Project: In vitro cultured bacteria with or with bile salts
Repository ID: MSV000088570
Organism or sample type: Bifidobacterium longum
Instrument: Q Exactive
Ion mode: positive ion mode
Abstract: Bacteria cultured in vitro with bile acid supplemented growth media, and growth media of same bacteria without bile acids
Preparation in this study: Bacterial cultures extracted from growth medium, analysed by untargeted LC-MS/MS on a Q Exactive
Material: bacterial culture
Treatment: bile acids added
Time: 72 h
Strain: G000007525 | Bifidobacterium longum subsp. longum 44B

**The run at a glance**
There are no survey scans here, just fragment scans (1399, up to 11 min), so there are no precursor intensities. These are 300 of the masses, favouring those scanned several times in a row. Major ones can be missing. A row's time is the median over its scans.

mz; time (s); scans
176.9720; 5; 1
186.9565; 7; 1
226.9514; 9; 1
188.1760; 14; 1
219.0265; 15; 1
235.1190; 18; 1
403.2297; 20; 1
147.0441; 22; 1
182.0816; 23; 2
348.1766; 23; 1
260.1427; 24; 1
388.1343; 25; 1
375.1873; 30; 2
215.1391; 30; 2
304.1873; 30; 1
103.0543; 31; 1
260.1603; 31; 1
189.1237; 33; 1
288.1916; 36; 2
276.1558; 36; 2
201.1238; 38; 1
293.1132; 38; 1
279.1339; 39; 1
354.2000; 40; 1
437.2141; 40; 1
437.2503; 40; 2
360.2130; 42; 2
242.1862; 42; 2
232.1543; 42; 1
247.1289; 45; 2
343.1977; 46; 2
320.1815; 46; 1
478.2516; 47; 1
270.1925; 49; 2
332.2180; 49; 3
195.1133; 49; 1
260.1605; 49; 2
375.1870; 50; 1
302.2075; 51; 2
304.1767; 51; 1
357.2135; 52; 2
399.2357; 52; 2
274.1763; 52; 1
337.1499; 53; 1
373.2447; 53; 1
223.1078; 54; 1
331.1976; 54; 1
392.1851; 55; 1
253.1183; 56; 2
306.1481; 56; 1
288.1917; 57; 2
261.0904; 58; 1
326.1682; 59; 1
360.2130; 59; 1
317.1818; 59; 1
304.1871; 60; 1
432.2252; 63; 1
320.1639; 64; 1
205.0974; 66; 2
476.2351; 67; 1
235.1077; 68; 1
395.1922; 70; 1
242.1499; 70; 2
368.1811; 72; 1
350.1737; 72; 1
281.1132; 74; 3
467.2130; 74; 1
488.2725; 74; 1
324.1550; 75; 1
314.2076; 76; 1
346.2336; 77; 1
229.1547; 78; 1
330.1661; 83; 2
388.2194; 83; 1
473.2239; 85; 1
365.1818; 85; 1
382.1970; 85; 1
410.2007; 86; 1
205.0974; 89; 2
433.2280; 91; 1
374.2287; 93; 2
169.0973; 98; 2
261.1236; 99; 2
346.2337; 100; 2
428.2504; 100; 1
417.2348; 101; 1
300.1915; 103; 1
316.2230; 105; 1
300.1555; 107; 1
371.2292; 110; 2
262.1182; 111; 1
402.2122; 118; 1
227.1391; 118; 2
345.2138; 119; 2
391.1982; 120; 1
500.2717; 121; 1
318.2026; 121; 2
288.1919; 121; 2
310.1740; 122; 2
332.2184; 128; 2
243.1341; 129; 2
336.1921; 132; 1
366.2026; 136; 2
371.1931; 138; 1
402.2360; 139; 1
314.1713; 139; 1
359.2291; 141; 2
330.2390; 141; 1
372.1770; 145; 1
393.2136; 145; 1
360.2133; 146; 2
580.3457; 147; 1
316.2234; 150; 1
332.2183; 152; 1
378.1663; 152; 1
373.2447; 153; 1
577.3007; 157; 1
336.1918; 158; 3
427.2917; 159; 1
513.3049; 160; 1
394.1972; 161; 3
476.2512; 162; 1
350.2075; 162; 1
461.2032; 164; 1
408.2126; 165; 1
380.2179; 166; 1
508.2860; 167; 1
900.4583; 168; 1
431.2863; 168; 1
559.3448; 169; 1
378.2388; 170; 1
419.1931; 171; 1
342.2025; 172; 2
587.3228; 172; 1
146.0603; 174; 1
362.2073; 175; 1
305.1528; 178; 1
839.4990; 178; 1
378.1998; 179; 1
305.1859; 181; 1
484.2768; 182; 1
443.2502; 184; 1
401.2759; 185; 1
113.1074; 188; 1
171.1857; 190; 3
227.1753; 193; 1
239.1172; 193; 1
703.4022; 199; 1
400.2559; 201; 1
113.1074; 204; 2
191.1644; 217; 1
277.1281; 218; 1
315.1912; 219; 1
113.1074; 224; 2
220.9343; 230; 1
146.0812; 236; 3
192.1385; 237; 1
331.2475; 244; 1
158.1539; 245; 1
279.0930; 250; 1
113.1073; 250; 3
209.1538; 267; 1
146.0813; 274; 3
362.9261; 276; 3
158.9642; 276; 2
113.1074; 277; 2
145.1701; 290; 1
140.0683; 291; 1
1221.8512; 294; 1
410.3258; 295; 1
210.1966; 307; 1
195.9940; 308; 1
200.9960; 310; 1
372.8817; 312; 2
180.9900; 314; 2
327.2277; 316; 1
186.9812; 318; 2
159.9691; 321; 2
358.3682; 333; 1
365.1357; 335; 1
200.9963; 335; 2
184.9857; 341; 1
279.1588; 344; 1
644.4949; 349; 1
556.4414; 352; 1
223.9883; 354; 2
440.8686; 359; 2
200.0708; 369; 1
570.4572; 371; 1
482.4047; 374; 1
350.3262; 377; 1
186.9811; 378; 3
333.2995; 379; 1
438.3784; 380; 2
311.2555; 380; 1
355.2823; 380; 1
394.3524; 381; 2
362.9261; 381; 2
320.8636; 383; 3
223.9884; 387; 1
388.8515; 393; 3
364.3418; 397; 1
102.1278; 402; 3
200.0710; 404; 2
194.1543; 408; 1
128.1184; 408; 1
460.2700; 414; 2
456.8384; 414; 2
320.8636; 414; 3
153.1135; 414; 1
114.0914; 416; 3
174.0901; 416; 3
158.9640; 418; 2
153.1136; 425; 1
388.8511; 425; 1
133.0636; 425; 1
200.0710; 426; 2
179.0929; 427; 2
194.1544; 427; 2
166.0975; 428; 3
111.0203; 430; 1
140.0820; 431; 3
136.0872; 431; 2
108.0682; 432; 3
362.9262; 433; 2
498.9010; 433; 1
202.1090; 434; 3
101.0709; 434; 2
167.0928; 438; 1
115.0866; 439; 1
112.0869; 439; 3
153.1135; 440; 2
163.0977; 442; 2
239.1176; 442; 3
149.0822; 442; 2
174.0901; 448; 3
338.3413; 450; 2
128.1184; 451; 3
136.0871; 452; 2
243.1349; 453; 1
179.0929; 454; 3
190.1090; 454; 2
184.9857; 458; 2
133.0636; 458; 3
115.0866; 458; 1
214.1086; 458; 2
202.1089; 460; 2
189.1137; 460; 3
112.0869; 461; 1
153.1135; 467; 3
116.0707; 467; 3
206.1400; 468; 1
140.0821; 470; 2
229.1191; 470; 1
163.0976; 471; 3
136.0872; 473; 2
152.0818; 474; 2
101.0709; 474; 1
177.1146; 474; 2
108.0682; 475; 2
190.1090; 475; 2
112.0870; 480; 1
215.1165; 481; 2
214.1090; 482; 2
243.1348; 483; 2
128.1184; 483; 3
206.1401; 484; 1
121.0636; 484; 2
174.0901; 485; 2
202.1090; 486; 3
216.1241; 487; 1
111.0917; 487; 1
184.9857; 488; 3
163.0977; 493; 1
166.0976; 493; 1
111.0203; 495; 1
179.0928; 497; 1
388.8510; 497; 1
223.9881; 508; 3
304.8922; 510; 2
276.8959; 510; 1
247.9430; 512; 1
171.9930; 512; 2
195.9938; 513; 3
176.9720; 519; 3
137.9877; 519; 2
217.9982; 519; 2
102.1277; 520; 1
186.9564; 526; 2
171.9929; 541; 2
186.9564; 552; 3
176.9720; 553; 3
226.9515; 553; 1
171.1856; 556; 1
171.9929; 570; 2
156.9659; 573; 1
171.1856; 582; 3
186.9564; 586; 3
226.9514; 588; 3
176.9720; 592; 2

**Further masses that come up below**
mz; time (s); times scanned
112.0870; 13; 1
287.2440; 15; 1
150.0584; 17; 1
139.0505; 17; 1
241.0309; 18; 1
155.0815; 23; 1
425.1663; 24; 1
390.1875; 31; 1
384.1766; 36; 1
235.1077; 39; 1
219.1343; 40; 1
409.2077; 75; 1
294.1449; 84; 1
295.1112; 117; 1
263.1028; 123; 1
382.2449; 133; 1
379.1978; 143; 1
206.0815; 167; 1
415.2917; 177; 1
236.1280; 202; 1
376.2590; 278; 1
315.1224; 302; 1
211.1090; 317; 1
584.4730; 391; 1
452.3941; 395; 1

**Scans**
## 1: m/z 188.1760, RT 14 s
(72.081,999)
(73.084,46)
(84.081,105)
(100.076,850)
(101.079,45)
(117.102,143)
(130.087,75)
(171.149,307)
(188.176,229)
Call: Neutral formula C9H21N3O ([M+H]+); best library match N1-Acetylspermidine, SMILES O=C(C)NCCCNCCCCN. Compound class: Organic acids and derivatives / Carboximidic acids and derivatives.
Annotated peaks:
  72.081 C4H10N+ (*CCCCN)
  84.081 C5H10N+ (loss of C4H12N2O)
  100.076 C5H10NO+ (*CCCNC(C)=O)
  117.102 C5H13N2O+ (*NCCCNC(C)=O)
  171.149 C9H19N2O+ (loss of NH3)
  188.176 precursor

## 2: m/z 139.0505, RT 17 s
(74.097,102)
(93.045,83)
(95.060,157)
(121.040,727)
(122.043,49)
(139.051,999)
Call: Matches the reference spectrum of Urocanic acid. Formula C6H6N2O2, ion [M+H]+, structure O=C(O)C=Cc1c[nH]cn1. Class: Organoheterocyclic compounds > Azoles.
Annotated peaks:
  93.045 C5H5N2+ (loss of CH2O2)
  95.060 C5H7N2+ (loss of CO2)
  121.040 C6H5N2O+ (loss of H2O)
  139.051 precursor

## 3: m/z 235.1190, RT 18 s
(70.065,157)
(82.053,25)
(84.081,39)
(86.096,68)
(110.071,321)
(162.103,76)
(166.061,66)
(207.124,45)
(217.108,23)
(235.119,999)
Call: Cyclo(his-pro), C11H14N4O2, [M+H]+, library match (level 2). SMILES O=C1NC(Cc2c[nH]cn2)C(=O)N2CCCC12. (Carboxylic acids and derivatives).
Annotated peaks:
  70.065 C4H8N+ (loss of C7H7N3O2)
  110.071 C5H8N3+ (loss of C6H7NO2)
  162.103 C9H12N3+ (loss of C2H3NO2)
  166.061 C7H8N3O2+ (loss of C4H7N)
  207.124 C10H15N4O+ (loss of CO)
  217.108 C11H13N4O+ (loss of H2O)
  235.119 precursor

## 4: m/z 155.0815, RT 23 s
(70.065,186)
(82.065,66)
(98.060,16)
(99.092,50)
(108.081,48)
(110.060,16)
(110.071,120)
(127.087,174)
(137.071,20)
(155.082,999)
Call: Likely Cyclo-prolylglycine, O=C1NCC(=O)N2CCCC12 or a close isomer (C7H10N2O2, [M+H]+). Class: Carboxylic acids and derivatives.
Annotated peaks:
  70.065 C4H8N+ (loss of C3H3NO2)
  82.065 C5H8N+ (loss of C2H3NO2)
  98.060 C5H8NO+ (loss of C2H3NO)
  99.092 C5H11N2+ (loss of C2O2)
  110.060 C6H8NO+ (loss of CH3NO)
  127.087 C6H11N2O+ (loss of CO)
  137.071 C7H9N2O+ (loss of H2O)
  155.082 precursor

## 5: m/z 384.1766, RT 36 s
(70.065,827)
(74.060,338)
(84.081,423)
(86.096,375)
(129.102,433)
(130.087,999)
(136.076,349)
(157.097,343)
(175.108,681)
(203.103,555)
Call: Likely Thr-Thr-Tyr, CC(O)C(N)C(=O)NC(C(=O)NC(Cc1ccc(O)cc1)C(=O)O)C(C)O or a close isomer (C17H25N3O7, [M+H]+).
Annotated peaks:
  70.065 C4H8N+
  74.060 C3H8NO+
  84.081 C5H10N+
  86.096 C5H12N+
  129.102 C6H13N2O+
  130.087 C6H12NO2+
  136.076 C8H10NO+
  157.097 C7H13N2O2+
  175.108 C7H15N2O3+
  203.103 C8H15N2O4+ (loss of C9H11NO3)

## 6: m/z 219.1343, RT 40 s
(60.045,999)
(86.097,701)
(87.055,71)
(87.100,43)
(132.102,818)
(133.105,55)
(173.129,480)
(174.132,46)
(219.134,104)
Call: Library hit: Serylleucine; C9H18N2O4; [M+H]+; CC(C)CC(NC(=O)C(N)CO)C(=O)O. Regioisomers cannot be ruled out by MS2. Class: Carboxylic acids and derivatives.
Annotated peaks:
  60.045 C2H6NO+ (loss of C7H13NO3)
  86.097 C5H12N+ (loss of C4H7NO4)
  87.055 C3H7N2O+ (loss of C6H12O3)
  132.102 C6H14NO2+ (loss of C3H5NO2)
  173.129 C8H17N2O2+ (loss of CH2O2)
  219.134 precursor

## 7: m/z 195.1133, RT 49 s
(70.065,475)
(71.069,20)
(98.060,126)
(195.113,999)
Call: Tentatively O=C1C2CCCN2C(=O)C2CCCN12 or a related isomer (C10H14N2O2, [M+H]+).
Annotated peaks:
  70.065 C4H8N+ (loss of C6H7NO2)
  98.060 C5H8NO+ (loss of C5H7NO)
  195.113 precursor

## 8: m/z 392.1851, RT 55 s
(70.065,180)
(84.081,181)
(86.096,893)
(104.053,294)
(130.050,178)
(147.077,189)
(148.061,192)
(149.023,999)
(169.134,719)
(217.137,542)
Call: Tentatively Leu-Met-Glu, CSCCC(NC(=O)C(N)CC(C)C)C(=O)NC(CCC(=O)O)C(=O)O or a related isomer (C16H29N3O6S, [M+H]+).
Annotated peaks:
  70.065 C4H8N+
  84.081 C5H10N+
  86.096 C5H12N+
  104.053 C4H10NS+
  130.050 C5H8NO3+
  147.077 C5H11N2O3+
  148.061 C5H10NO4+
  149.023 C8H5O3+
  169.134 C9H17N2O+
  217.137 C10H21N2OS+ (loss of C6H9NO5)
Possible structures for C16H29N3O6S [M+H]+ (probability):
  Leu-Met-Glu, CSCCC(NC(=O)C(N)CC(C)C)C(=O)NC(CCC(=O)O)C(=O)O 14%
  other 86%

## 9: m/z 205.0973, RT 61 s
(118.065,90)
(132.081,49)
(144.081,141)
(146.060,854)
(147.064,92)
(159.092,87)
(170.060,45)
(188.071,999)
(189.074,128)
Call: [M+H]+, C11H12N2O2, NC(Cc1c[nH]c2ccccc12)C(=O)O, Tryptophan [level 2] Ambiguous: O=C(O)CNCc1c[nH]c2ccccc12 fits too. Belongs to Indoles and derivatives.
Annotated peaks:
  118.065 C8H8N+ (loss of C3H5NO2)
  132.081 C9H10N+ (loss of C2H3NO2)
  144.081 C10H10N+ (loss of CH3NO2)
  146.060 C9H8NO+ (loss of C2H5NO)
  159.092 C10H11N2+ (loss of CH2O2)
  170.060 C11H8NO+ (loss of H2O + NH3)
  188.071 C11H10NO2+ (loss of NH3)

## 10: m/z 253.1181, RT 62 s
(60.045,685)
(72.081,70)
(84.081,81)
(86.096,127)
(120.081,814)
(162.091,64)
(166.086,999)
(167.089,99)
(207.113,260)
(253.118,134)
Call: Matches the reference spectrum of Ser-phe. Formula C12H16N2O4, ion [M+H]+, structure NC(CO)C(=O)NC(Cc1ccccc1)C(=O)O. Class: Carboxylic acids and derivatives.
Annotated peaks:
  60.045 C2H6NO+ (loss of C10H11NO3)
  72.081 C4H10N+ (loss of C8H7NO4)
  84.081 C5H10N+ (loss of C7H7NO4)
  86.096 C5H12N+ (loss of C7H5NO4)
  120.081 C8H10N+ phenylalanine immonium
  162.091 C10H12NO+ (loss of C2H5NO3)
  166.086 C9H12NO2+ (*NC(Cc1ccccc1)C(=O)O)
  207.113 C11H15N2O2+ (loss of CH2O2)
  253.118 precursor

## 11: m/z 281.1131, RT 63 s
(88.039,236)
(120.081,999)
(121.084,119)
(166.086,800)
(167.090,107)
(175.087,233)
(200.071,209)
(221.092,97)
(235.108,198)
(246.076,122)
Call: C13H16N2O5, seen as [M+H]+. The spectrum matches Asp-Phe, c1cccc(CC(NC(=O)C(N)CC(=O)O)C(=O)O)c1 (MSI level 2). Belongs to Carboxylic acids and derivatives.
Annotated peaks:
  88.039 C3H6NO2+ (loss of C10H11NO3)
  120.081 C8H10N+ phenylalanine immonium
  166.086 C9H12NO2+ (*NC(Cc1ccccc1)C(=O)O)
  175.087 C10H11N2O+ (loss of C3H6O4)
  200.071 C12H10NO2+
  221.092 C11H13N2O3+ (*C(N)C(=O)NC(Cc1ccccc1)C(=O)O)
  235.108 C12H15N2O3+ (loss of CH2O2)
  246.076 C13H12NO4+ (loss of H2O + NH3)

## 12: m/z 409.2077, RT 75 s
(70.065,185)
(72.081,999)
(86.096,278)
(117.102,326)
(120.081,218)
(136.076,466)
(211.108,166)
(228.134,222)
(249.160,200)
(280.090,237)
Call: Tentatively Val-Gln-Tyr, CC(C)C(N)C(=O)NC(CCC(N)=O)C(=O)NC(Cc1ccc(O)cc1)C(=O)O or a related isomer (C19H28N4O6, [M+H]+). Class: Polypeptides.
Annotated peaks:
  70.065 C4H8N+
  72.081 C4H10N+
  86.096 C5H12N+
  117.102 C5H13N2O+
  120.081 C8H10N+
  136.076 C8H10NO+
  211.108 C10H15N2O3+ (loss of C9H14N2O3)
  228.134 C10H18N3O3+ (loss of C9H11NO3)
  249.160 C14H21N2O2+ (loss of C5H8N2O4)
Possible structures for C19H28N4O6 [M+H]+ (probability):
  Val-Gln-Tyr, CC(C)C(N)C(=O)NC(CCC(N)=O)C(=O)NC(Cc1ccc(O)cc1)C(=O)O 41%
  other 59%

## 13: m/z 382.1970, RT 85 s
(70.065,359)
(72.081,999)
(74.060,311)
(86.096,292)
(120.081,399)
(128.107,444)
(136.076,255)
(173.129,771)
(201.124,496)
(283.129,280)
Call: Tentatively Val-Thr-Tyr, CC(C)C(N)C(=O)NC(C(=O)NC(Cc1ccc(O)cc1)C(=O)O)C(C)O or a related isomer (C18H27N3O6, [M+H]+). Class: Polypeptides.
Annotated peaks:
  70.065 C4H8N+
  72.081 C4H10N+
  74.060 C3H8NO+
  86.096 C5H12N+
  120.081 C8H10N+
  128.107 C7H14NO+
  136.076 C8H10NO+
  173.129 C8H17N2O2+
  201.124 C9H17N2O3+ (loss of C9H11NO3)
  283.129 C13H19N2O5+ (loss of C5H9NO)

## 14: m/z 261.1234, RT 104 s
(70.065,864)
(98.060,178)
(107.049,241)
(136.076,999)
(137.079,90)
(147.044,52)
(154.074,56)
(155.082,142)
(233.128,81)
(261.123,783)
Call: [M+H]+ of cyclo(tyrosyl-prolyl) (C14H16N2O3); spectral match. O=C1NC(Cc2ccc(O)cc2)C(=O)N2CCCC12. (Carboxylic acids and derivatives).
Annotated peaks:
  70.065 C4H8N+ pyrrolinium (proline/pyrrolidine immonium)
  98.060 C5H8NO+ (loss of C9H9NO2)
  107.049 C7H7O+ hydroxybenzyl
  136.076 C8H10NO+ tyrosine immonium
  147.044 C9H7O2+ (loss of C5H10N2O)
  155.082 C7H11N2O2+ (*C1NC(=O)C2CCCN2C1=O)
  233.128 C13H17N2O2+ (loss of CO)
  261.123 precursor

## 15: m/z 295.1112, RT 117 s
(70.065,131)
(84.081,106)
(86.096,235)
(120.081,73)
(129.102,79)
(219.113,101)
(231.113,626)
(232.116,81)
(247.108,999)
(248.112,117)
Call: Tentatively CSCCC1NC(=O)C(Cc2ccc(O)cc2)NC1=O or a related isomer (C14H18N2O3S, [M+H]+).
Annotated peaks:
  70.065 C4H8N+
  84.081 C5H10N+
  86.096 C5H12N+
  120.081 C8H10N+ (loss of C6H9NO3S)
  129.102 C6H13N2O+ (loss of C8H6O2S)
  219.113 C12H15N2O2+ (loss of C2H4OS)
  231.113 C13H15N2O2+ (loss of CH4OS)
  247.108 C13H15N2O3+ (loss of CH4S)

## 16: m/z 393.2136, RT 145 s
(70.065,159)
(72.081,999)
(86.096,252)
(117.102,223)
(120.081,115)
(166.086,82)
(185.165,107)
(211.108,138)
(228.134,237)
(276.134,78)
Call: Likely Val-Gln-Phe, CC(C)C(N)C(=O)NC(CCC(N)=O)C(=O)NC(Cc1ccccc1)C(=O)O or a close isomer (C19H28N4O5, [M+H]+). Class: Polypeptides.
Annotated peaks:
  70.065 C4H8N+
  72.081 C4H10N+
  86.096 C5H12N+
  117.102 C5H13N2O+
  120.081 C8H10N+
  166.086 C9H12NO2+
  185.165 C10H21N2O+
  211.108 C10H15N2O3+ (loss of C9H14N2O2)
  228.134 C10H18N3O3+ (loss of C9H11NO2)
  276.134 C14H18N3O3+ (loss of C5H11NO2)

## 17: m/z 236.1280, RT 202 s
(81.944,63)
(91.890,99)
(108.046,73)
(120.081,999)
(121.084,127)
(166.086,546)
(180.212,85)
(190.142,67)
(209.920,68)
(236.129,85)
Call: Likely Phe-C4:0, CCCC(=O)NC(Cc1ccccc1)C(=O)O or a close isomer (C13H17NO3, [M+H]+). Class: Carboxylic acids and derivatives. A better scan would help confirm this.
Annotated peaks:
  120.081 C8H10N+ (loss of C5H8O3)
  166.086 C9H12NO2+ (loss of C4H6O)
  236.129 precursor
Possible structures for C13H17NO3 [M+H]+ (probability):
  Phe-C4:0, CCCC(=O)NC(Cc1ccccc1)C(=O)O 48%
  2-(2-methylpropanoylamino)-3-phenylpropanoic acid, CC(C)C(=O)NC(Cc1ccccc1)C(=O)O 16%
  other 36%

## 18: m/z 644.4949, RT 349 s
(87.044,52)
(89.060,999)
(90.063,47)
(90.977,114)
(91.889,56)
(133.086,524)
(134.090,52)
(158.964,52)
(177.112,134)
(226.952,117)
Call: Tentatively CCCCCCCCCCCCOCCOCCOCCOCCOCCOCCOCCOCCOCCOCCO or a related isomer (C32H66O11, [M+NH4]+). Class: Organooxygen compounds.
Annotated peaks:
  87.044 C4H7O2+
  89.060 C4H9O2+
  133.086 C6H13O3+
  177.112 C8H17O4+

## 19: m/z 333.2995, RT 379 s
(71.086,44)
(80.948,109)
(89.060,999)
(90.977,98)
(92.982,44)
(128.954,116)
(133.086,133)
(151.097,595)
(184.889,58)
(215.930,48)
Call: Tentatively 2-[2-(2-tridecoxyethoxy)ethoxy]ethanol, CCCCCCCCCCCCCOCCOCCOCCO or a related isomer (C19H40O4, [M+H]+). Class: Organooxygen compounds.
Annotated peaks:
  71.086 C5H11+
  151.097 C6H15O4+ (loss of C13H26)

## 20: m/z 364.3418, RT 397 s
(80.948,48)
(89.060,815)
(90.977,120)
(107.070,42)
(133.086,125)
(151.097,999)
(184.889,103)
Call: Tentatively 2-[2-(2-tetradecoxyethoxy)ethoxy]ethanol, CCCCCCCCCCCCCCOCCOCCOCCO or a related isomer (C20H42O4, [M+NH4]+). Class: Organooxygen compounds.
Annotated peaks:
  107.070 C4H11O3+
  151.097 C6H15O4+

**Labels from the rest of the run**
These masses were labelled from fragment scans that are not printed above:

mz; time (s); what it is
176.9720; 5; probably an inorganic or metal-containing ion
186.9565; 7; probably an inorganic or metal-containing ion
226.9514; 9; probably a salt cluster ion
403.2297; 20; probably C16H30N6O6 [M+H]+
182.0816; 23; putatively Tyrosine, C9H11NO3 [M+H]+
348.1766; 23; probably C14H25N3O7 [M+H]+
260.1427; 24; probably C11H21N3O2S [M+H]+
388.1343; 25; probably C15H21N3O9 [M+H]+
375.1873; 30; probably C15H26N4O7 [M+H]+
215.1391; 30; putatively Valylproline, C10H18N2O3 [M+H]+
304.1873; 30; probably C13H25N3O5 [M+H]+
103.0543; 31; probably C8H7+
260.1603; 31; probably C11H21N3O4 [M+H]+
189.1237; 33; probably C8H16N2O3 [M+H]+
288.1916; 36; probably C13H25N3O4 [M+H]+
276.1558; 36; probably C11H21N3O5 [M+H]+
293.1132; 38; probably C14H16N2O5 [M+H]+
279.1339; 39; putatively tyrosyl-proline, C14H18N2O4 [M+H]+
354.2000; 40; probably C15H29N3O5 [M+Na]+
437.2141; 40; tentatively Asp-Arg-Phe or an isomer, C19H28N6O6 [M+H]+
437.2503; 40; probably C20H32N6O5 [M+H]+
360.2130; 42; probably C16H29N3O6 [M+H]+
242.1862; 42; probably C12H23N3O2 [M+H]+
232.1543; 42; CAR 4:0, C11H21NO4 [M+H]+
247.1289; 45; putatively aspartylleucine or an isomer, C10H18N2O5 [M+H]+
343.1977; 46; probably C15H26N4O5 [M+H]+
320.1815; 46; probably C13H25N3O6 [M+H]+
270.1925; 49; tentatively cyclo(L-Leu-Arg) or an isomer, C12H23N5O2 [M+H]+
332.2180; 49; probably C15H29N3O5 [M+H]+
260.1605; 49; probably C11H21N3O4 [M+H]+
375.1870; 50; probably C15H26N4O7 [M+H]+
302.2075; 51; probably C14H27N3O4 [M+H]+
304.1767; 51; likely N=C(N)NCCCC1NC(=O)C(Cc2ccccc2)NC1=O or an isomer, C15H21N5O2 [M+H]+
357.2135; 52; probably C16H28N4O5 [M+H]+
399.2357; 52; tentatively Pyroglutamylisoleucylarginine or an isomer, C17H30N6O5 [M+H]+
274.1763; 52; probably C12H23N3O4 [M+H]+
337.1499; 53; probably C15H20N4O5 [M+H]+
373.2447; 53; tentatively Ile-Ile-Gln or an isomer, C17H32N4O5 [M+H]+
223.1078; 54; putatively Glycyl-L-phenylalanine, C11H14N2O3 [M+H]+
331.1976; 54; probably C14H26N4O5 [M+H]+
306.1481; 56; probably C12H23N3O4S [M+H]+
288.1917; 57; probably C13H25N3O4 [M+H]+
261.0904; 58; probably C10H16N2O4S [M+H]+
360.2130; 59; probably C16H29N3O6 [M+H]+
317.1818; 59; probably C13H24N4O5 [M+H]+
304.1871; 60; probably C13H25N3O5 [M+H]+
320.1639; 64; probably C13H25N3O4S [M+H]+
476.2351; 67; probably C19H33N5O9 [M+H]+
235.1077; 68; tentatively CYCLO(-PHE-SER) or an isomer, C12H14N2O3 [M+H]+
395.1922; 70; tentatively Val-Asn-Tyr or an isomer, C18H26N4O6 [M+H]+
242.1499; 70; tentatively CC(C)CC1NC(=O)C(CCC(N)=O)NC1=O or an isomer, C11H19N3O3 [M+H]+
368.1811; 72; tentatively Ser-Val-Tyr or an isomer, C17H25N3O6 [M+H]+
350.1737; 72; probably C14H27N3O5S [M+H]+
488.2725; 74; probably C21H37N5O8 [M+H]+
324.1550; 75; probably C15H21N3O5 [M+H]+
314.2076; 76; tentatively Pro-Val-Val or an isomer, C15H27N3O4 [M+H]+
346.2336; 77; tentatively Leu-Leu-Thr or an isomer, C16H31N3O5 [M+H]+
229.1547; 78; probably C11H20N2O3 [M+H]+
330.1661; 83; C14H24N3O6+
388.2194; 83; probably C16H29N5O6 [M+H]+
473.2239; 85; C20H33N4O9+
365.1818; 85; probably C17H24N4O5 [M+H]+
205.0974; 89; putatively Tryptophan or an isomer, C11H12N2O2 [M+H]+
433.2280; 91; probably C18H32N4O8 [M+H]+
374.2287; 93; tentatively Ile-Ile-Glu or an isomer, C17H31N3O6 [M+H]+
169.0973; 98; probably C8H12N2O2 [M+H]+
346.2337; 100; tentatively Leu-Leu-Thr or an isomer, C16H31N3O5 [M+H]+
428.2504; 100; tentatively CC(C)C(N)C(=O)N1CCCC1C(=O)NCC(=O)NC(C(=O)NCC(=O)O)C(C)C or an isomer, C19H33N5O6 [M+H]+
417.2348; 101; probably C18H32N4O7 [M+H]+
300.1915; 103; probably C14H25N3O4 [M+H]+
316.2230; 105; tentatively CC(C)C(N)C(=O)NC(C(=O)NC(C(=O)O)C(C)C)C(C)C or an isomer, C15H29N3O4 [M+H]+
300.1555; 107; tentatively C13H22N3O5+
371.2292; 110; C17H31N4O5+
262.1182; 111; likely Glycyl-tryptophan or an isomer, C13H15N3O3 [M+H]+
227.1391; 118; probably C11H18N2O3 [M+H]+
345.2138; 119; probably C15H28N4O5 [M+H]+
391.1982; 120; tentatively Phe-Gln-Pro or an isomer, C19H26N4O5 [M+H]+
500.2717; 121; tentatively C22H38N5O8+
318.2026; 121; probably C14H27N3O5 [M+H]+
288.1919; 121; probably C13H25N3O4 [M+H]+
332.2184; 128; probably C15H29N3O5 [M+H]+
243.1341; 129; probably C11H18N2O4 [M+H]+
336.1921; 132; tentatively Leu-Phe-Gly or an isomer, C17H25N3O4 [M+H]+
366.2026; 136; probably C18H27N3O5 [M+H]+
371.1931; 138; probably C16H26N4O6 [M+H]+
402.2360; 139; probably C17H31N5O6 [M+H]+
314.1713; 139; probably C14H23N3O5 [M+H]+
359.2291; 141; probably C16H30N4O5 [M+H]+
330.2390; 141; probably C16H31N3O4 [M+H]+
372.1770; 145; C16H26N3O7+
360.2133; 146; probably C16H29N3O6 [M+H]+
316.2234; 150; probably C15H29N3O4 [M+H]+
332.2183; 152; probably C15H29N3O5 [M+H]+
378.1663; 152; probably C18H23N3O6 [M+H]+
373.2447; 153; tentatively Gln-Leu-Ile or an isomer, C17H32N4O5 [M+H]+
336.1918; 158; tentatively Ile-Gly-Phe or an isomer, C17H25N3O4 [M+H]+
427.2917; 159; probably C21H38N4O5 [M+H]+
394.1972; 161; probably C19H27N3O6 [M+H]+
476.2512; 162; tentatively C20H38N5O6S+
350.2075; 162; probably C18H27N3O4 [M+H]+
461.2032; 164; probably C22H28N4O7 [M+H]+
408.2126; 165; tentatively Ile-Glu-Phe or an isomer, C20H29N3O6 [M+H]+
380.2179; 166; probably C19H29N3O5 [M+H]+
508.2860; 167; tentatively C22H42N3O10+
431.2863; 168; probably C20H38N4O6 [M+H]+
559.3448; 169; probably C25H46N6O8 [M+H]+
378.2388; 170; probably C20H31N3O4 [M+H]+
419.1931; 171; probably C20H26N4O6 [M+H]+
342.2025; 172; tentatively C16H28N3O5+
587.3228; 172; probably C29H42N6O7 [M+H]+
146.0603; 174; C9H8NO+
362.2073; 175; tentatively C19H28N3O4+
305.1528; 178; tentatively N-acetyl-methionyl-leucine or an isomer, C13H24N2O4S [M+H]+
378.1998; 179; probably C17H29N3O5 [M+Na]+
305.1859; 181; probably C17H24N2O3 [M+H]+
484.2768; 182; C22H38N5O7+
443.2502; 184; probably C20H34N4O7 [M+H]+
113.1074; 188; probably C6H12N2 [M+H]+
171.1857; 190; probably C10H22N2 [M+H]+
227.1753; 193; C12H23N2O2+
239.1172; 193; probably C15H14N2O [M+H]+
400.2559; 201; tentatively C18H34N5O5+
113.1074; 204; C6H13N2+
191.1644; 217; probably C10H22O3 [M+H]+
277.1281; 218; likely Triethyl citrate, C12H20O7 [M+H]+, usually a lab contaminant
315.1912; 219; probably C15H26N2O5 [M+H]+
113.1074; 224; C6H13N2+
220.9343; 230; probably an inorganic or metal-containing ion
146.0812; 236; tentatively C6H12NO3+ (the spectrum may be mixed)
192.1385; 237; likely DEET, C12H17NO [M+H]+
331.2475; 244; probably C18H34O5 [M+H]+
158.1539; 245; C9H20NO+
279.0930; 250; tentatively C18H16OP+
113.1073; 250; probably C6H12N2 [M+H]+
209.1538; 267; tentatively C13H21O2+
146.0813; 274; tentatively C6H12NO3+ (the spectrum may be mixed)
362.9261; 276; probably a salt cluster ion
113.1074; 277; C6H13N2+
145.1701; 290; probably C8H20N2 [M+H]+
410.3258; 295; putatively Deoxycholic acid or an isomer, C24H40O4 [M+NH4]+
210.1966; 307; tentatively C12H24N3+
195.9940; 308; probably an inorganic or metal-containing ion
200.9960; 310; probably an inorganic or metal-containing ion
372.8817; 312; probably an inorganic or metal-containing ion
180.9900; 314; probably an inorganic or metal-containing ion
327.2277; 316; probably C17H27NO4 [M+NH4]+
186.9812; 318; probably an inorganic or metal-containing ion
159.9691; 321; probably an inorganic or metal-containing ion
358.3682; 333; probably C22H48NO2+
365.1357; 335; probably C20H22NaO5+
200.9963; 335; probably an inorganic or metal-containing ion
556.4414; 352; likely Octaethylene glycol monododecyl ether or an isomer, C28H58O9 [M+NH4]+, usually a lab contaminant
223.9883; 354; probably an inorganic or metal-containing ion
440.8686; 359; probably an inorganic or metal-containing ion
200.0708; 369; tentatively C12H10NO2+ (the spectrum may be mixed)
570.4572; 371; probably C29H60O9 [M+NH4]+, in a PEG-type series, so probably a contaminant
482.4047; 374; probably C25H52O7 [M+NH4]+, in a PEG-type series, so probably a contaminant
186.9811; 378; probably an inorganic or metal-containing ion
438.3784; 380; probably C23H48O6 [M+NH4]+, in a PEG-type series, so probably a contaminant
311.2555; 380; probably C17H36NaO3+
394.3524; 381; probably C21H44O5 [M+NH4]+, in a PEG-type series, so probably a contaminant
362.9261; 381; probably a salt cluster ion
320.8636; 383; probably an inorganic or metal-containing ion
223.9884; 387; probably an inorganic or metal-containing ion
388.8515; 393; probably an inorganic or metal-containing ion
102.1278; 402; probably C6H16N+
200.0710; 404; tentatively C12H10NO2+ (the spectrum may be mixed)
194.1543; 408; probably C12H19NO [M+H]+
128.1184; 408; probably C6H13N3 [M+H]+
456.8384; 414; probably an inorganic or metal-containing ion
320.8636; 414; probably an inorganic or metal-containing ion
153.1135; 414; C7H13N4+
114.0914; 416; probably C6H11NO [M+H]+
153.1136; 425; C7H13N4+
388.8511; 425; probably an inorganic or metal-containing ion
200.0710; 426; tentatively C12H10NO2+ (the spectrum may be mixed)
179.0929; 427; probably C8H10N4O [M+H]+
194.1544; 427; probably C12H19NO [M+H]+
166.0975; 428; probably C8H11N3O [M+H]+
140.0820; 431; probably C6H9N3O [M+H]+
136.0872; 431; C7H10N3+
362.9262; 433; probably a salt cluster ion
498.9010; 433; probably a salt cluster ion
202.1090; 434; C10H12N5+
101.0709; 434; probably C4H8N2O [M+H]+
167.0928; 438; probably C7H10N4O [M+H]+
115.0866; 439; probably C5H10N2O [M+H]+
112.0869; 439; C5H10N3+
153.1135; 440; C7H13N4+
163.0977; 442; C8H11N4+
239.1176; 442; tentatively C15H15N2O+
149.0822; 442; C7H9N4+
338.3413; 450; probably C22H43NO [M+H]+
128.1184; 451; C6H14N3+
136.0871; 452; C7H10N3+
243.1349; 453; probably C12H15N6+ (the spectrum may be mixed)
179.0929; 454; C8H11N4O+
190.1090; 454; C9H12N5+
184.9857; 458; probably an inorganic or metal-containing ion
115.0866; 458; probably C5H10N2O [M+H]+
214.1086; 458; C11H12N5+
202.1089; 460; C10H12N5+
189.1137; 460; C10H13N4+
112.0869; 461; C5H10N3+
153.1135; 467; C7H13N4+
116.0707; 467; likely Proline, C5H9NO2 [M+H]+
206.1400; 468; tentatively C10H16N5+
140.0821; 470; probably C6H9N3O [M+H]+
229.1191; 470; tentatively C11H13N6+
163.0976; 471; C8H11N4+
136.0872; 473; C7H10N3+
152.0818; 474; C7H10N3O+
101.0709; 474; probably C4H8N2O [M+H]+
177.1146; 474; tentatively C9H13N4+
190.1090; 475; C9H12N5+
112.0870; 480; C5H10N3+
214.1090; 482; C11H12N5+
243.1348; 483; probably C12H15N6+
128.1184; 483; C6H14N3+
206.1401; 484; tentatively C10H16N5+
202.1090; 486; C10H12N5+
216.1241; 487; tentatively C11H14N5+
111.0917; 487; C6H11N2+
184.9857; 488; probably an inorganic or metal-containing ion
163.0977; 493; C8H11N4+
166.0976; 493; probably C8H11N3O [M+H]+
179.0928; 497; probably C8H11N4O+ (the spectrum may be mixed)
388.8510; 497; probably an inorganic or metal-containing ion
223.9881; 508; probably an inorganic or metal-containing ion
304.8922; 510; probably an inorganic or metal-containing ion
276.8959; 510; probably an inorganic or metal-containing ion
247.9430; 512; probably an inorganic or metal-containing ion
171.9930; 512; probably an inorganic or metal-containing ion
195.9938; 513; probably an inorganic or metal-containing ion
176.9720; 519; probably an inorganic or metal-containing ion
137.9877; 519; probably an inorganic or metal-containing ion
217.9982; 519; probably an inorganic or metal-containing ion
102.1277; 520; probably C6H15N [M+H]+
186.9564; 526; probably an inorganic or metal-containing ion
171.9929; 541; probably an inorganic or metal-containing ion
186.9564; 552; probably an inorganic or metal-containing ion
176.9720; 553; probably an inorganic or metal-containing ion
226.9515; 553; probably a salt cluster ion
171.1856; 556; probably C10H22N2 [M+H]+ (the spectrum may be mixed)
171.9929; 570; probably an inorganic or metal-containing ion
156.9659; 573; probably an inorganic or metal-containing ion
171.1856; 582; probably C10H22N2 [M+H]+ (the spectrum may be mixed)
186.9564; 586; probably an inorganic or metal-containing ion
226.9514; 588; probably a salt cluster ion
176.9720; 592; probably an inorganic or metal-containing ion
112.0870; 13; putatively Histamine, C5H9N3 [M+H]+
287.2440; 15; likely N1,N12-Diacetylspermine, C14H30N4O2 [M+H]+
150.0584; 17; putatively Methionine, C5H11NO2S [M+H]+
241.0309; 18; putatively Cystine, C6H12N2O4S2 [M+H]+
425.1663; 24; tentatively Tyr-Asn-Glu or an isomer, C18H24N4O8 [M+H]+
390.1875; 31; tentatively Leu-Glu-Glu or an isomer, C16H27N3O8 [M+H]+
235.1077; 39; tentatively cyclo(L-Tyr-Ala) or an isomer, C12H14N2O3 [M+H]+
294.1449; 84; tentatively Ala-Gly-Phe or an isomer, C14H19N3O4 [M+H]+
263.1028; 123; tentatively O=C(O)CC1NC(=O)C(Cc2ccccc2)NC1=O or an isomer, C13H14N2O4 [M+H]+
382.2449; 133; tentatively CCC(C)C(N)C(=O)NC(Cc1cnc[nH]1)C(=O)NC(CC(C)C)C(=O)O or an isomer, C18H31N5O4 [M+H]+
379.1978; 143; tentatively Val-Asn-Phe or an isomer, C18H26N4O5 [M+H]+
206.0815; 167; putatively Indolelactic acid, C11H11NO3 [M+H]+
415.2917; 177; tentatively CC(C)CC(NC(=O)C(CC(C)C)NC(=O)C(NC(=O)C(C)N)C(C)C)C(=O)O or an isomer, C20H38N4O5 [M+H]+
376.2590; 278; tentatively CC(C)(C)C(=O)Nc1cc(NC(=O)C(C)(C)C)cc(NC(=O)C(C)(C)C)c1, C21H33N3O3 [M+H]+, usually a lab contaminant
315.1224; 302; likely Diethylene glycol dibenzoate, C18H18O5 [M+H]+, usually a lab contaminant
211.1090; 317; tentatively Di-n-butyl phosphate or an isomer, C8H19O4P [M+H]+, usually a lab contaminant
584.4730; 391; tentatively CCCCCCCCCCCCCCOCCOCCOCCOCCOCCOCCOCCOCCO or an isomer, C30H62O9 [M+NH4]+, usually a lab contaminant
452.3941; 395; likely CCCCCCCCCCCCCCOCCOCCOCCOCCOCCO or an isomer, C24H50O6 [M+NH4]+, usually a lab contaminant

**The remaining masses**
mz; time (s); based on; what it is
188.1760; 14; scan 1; putatively N1-Acetylspermidine, C9H21N3O [M+H]+
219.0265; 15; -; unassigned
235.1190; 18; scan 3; putatively Cyclo(his-pro), C11H14N4O2 [M+H]+
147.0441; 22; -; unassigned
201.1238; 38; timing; probably [M+H-H2O]+ of the molecule that gives 219.1343 (putatively Serylleucine or an isomer)
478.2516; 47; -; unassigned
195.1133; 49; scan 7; tentatively O=C1C2CCCN2C(=O)C2CCCN12 or an isomer, C10H14N2O2 [M+H]+
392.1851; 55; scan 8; tentatively Leu-Met-Glu or an isomer, C16H29N3O6S [M+H]+
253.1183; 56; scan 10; putatively Ser-phe, C12H16N2O4 [M+H]+
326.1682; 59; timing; probably [M+Na]+ of the molecule that gives 304.1871 (C13H25N3O5)
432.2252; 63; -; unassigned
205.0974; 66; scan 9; putatively Tryptophan or an isomer, C11H12N2O2 [M+H]+
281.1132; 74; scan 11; putatively Asp-Phe, C13H16N2O5 [M+H]+
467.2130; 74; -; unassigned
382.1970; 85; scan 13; tentatively Val-Thr-Tyr or an isomer, C18H27N3O6 [M+H]+
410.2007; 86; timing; probably [M+Na]+ of the molecule that gives 388.2194 (C16H29N5O6)
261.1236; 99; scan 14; putatively cyclo(tyrosyl-prolyl), C14H16N2O3 [M+H]+
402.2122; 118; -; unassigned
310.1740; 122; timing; probably [M+Na]+ of the molecule that gives 288.1919 (C13H25N3O4)
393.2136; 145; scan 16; likely Val-Gln-Phe or an isomer, C19H28N4O5 [M+H]+
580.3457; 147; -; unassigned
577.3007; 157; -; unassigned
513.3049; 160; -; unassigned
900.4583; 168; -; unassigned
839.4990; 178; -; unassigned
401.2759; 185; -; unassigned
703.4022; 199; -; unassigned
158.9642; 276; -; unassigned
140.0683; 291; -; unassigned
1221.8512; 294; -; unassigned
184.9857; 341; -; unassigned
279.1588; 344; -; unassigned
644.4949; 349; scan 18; tentatively CCCCCCCCCCCCOCCOCCOCCOCCOCCOCCOCCOCCOCCOCCO or an isomer, C32H66O11 [M+NH4]+, usually a lab contaminant
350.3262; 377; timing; probably [M+NH4]+ of the molecule that gives 333.2995 (tentatively 2-[2-(2-tridecoxyethoxy)ethoxy]ethanol or an isomer), usually a lab contaminant
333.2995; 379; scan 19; tentatively 2-[2-(2-tridecoxyethoxy)ethoxy]ethanol or an isomer, C19H40O4 [M+H]+, usually a lab contaminant
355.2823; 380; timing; probably [M+Na]+ of the molecule that gives 333.2995 (tentatively 2-[2-(2-tridecoxyethoxy)ethoxy]ethanol or an isomer), usually a lab contaminant
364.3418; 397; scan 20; tentatively 2-[2-(2-tetradecoxyethoxy)ethoxy]ethanol or an isomer, C20H42O4 [M+NH4]+, usually a lab contaminant
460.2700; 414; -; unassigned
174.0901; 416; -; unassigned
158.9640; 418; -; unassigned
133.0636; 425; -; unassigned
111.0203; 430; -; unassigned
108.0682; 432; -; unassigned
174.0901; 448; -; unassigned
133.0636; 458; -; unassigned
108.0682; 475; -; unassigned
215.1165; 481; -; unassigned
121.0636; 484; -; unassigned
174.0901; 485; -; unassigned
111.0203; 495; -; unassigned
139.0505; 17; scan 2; putatively Urocanic acid, C6H6N2O2 [M+H]+
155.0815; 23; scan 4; likely Cyclo-prolylglycine or an isomer, C7H10N2O2 [M+H]+
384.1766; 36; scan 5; likely Thr-Thr-Tyr or an isomer, C17H25N3O7 [M+H]+
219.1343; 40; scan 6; putatively Serylleucine or an isomer, C9H18N2O4 [M+H]+
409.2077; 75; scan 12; tentatively Val-Gln-Tyr or an isomer, C19H28N4O6 [M+H]+
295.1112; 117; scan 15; tentatively CSCCC1NC(=O)C(Cc2ccc(O)cc2)NC1=O or an isomer, C14H18N2O3S [M+H]+
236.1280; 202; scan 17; likely Phe-C4:0 or an isomer, C13H17NO3 [M+H]+

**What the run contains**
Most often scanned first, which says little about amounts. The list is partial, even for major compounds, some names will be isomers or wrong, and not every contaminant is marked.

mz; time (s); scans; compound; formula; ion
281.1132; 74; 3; putatively Asp-Phe; C13H16N2O5; [M+H]+
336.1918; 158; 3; tentatively Ile-Gly-Phe or an isomer; C17H25N3O4; [M+H]+
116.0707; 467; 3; likely Proline; C5H9NO2; [M+H]+
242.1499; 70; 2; tentatively CC(C)CC1NC(=O)C(CCC(N)=O)NC1=O or an isomer; C11H19N3O3; [M+H]+
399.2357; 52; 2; tentatively Pyroglutamylisoleucylarginine or an isomer; C17H30N6O5; [M+H]+
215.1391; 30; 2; putatively Valylproline; C10H18N2O3; [M+H]+
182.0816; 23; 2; putatively Tyrosine; C9H11NO3; [M+H]+
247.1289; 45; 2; putatively aspartylleucine or an isomer; C10H18N2O5; [M+H]+
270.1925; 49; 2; tentatively cyclo(L-Leu-Arg) or an isomer; C12H23N5O2; [M+H]+
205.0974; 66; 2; putatively Tryptophan or an isomer; C11H12N2O2; [M+H]+
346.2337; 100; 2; tentatively Leu-Leu-Thr or an isomer; C16H31N3O5; [M+H]+
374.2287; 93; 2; tentatively Ile-Ile-Glu or an isomer; C17H31N3O6; [M+H]+
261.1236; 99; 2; putatively cyclo(tyrosyl-prolyl); C14H16N2O3; [M+H]+
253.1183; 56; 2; putatively Ser-phe; C12H16N2O4; [M+H]+
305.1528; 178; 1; tentatively N-acetyl-methionyl-leucine or an isomer; C13H24N2O4S; [M+H]+
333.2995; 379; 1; tentatively 2-[2-(2-tridecoxyethoxy)ethoxy]ethanol or an isomer, usually a lab contaminant; C19H40O4; [M+H]+
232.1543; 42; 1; CAR 4:0; C11H21NO4; [M+H]+
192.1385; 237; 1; likely DEET; C12H17NO; [M+H]+
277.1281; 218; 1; likely Triethyl citrate, usually a lab contaminant; C12H20O7; [M+H]+
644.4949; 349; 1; tentatively CCCCCCCCCCCCOCCOCCOCCOCCOCCOCCOCCOCCOCCOCCO or an isomer, usually a lab contaminant; C32H66O11; [M+NH4]+
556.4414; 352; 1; likely Octaethylene glycol monododecyl ether or an isomer, usually a lab contaminant; C28H58O9; [M+NH4]+
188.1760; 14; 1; putatively N1-Acetylspermidine; C9H21N3O; [M+H]+
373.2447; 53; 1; tentatively Ile-Ile-Gln or an isomer; C17H32N4O5; [M+H]+
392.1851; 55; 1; tentatively Leu-Met-Glu or an isomer; C16H29N3O6S; [M+H]+
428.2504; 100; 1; tentatively CC(C)C(N)C(=O)N1CCCC1C(=O)NCC(=O)NC(C(=O)NCC(=O)O)C(C)C or an isomer; C19H33N5O6; [M+H]+
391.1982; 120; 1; tentatively Phe-Gln-Pro or an isomer; C19H26N4O5; [M+H]+
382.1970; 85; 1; tentatively Val-Thr-Tyr or an isomer; C18H27N3O6; [M+H]+
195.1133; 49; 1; tentatively O=C1C2CCCN2C(=O)C2CCCN12 or an isomer; C10H14N2O2; [M+H]+
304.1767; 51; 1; likely N=C(N)NCCCC1NC(=O)C(Cc2ccccc2)NC1=O or an isomer; C15H21N5O2; [M+H]+
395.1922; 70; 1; tentatively Val-Asn-Tyr or an isomer; C18H26N4O6; [M+H]+
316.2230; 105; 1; tentatively CC(C)C(N)C(=O)NC(C(=O)NC(C(=O)O)C(C)C)C(C)C or an isomer; C15H29N3O4; [M+H]+
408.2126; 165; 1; tentatively Ile-Glu-Phe or an isomer; C20H29N3O6; [M+H]+
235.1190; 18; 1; putatively Cyclo(his-pro); C11H14N4O2; [M+H]+
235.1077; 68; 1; tentatively CYCLO(-PHE-SER) or an isomer; C12H14N2O3; [M+H]+
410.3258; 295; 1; putatively Deoxycholic acid or an isomer; C24H40O4; [M+NH4]+
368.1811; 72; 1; tentatively Ser-Val-Tyr or an isomer; C17H25N3O6; [M+H]+
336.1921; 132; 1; tentatively Leu-Phe-Gly or an isomer; C17H25N3O4; [M+H]+
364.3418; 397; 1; tentatively 2-[2-(2-tetradecoxyethoxy)ethoxy]ethanol or an isomer, usually a lab contaminant; C20H42O4; [M+NH4]+
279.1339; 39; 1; putatively tyrosyl-proline; C14H18N2O4; [M+H]+
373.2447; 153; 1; tentatively Gln-Leu-Ile or an isomer; C17H32N4O5; [M+H]+
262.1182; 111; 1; likely Glycyl-tryptophan or an isomer; C13H15N3O3; [M+H]+
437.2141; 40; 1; tentatively Asp-Arg-Phe or an isomer; C19H28N6O6; [M+H]+
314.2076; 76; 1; tentatively Pro-Val-Val or an isomer; C15H27N3O4; [M+H]+
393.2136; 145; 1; likely Val-Gln-Phe or an isomer; C19H28N4O5; [M+H]+
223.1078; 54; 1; putatively Glycyl-L-phenylalanine; C11H14N2O3; [M+H]+
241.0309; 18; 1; putatively Cystine; C6H12N2O4S2; [M+H]+
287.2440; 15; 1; likely N1,N12-Diacetylspermine; C14H30N4O2; [M+H]+
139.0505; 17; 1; putatively Urocanic acid; C6H6N2O2; [M+H]+
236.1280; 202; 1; likely Phe-C4:0 or an isomer; C13H17NO3; [M+H]+
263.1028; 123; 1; tentatively O=C(O)CC1NC(=O)C(Cc2ccccc2)NC1=O or an isomer; C13H14N2O4; [M+H]+
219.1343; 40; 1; putatively Serylleucine or an isomer; C9H18N2O4; [M+H]+
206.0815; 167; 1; putatively Indolelactic acid; C11H11NO3; [M+H]+
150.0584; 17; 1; putatively Methionine; C5H11NO2S; [M+H]+
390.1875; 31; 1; tentatively Leu-Glu-Glu or an isomer; C16H27N3O8; [M+H]+
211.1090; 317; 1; tentatively Di-n-butyl phosphate or an isomer, usually a lab contaminant; C8H19O4P; [M+H]+
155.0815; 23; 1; likely Cyclo-prolylglycine or an isomer; C7H10N2O2; [M+H]+
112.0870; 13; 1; putatively Histamine; C5H9N3; [M+H]+
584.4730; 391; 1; tentatively CCCCCCCCCCCCCCOCCOCCOCCOCCOCCOCCOCCOCCO or an isomer, usually a lab contaminant; C30H62O9; [M+NH4]+
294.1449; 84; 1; tentatively Ala-Gly-Phe or an isomer; C14H19N3O4; [M+H]+
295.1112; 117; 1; tentatively CSCCC1NC(=O)C(Cc2ccc(O)cc2)NC1=O or an isomer; C14H18N2O3S; [M+H]+
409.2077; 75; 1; tentatively Val-Gln-Tyr or an isomer; C19H28N4O6; [M+H]+
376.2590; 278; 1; tentatively CC(C)(C)C(=O)Nc1cc(NC(=O)C(C)(C)C)cc(NC(=O)C(C)(C)C)c1, usually a lab contaminant; C21H33N3O3; [M+H]+
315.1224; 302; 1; likely Diethylene glycol dibenzoate, usually a lab contaminant; C18H18O5; [M+H]+
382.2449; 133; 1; tentatively CCC(C)C(N)C(=O)NC(Cc1cnc[nH]1)C(=O)NC(CC(C)C)C(=O)O or an isomer; C18H31N5O4; [M+H]+
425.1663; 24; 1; tentatively Tyr-Asn-Glu or an isomer; C18H24N4O8; [M+H]+
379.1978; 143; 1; tentatively Val-Asn-Phe or an isomer; C18H26N4O5; [M+H]+
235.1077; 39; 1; tentatively cyclo(L-Tyr-Ala) or an isomer; C12H14N2O3; [M+H]+
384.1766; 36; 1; likely Thr-Thr-Tyr or an isomer; C17H25N3O7; [M+H]+
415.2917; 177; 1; tentatively CC(C)CC(NC(=O)C(CC(C)C)NC(=O)C(NC(=O)C(C)N)C(C)C)C(=O)O or an isomer; C20H38N4O5; [M+H]+
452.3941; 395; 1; likely CCCCCCCCCCCCCCOCCOCCOCCOCCOCCO or an isomer, usually a lab contaminant; C24H50O6; [M+NH4]+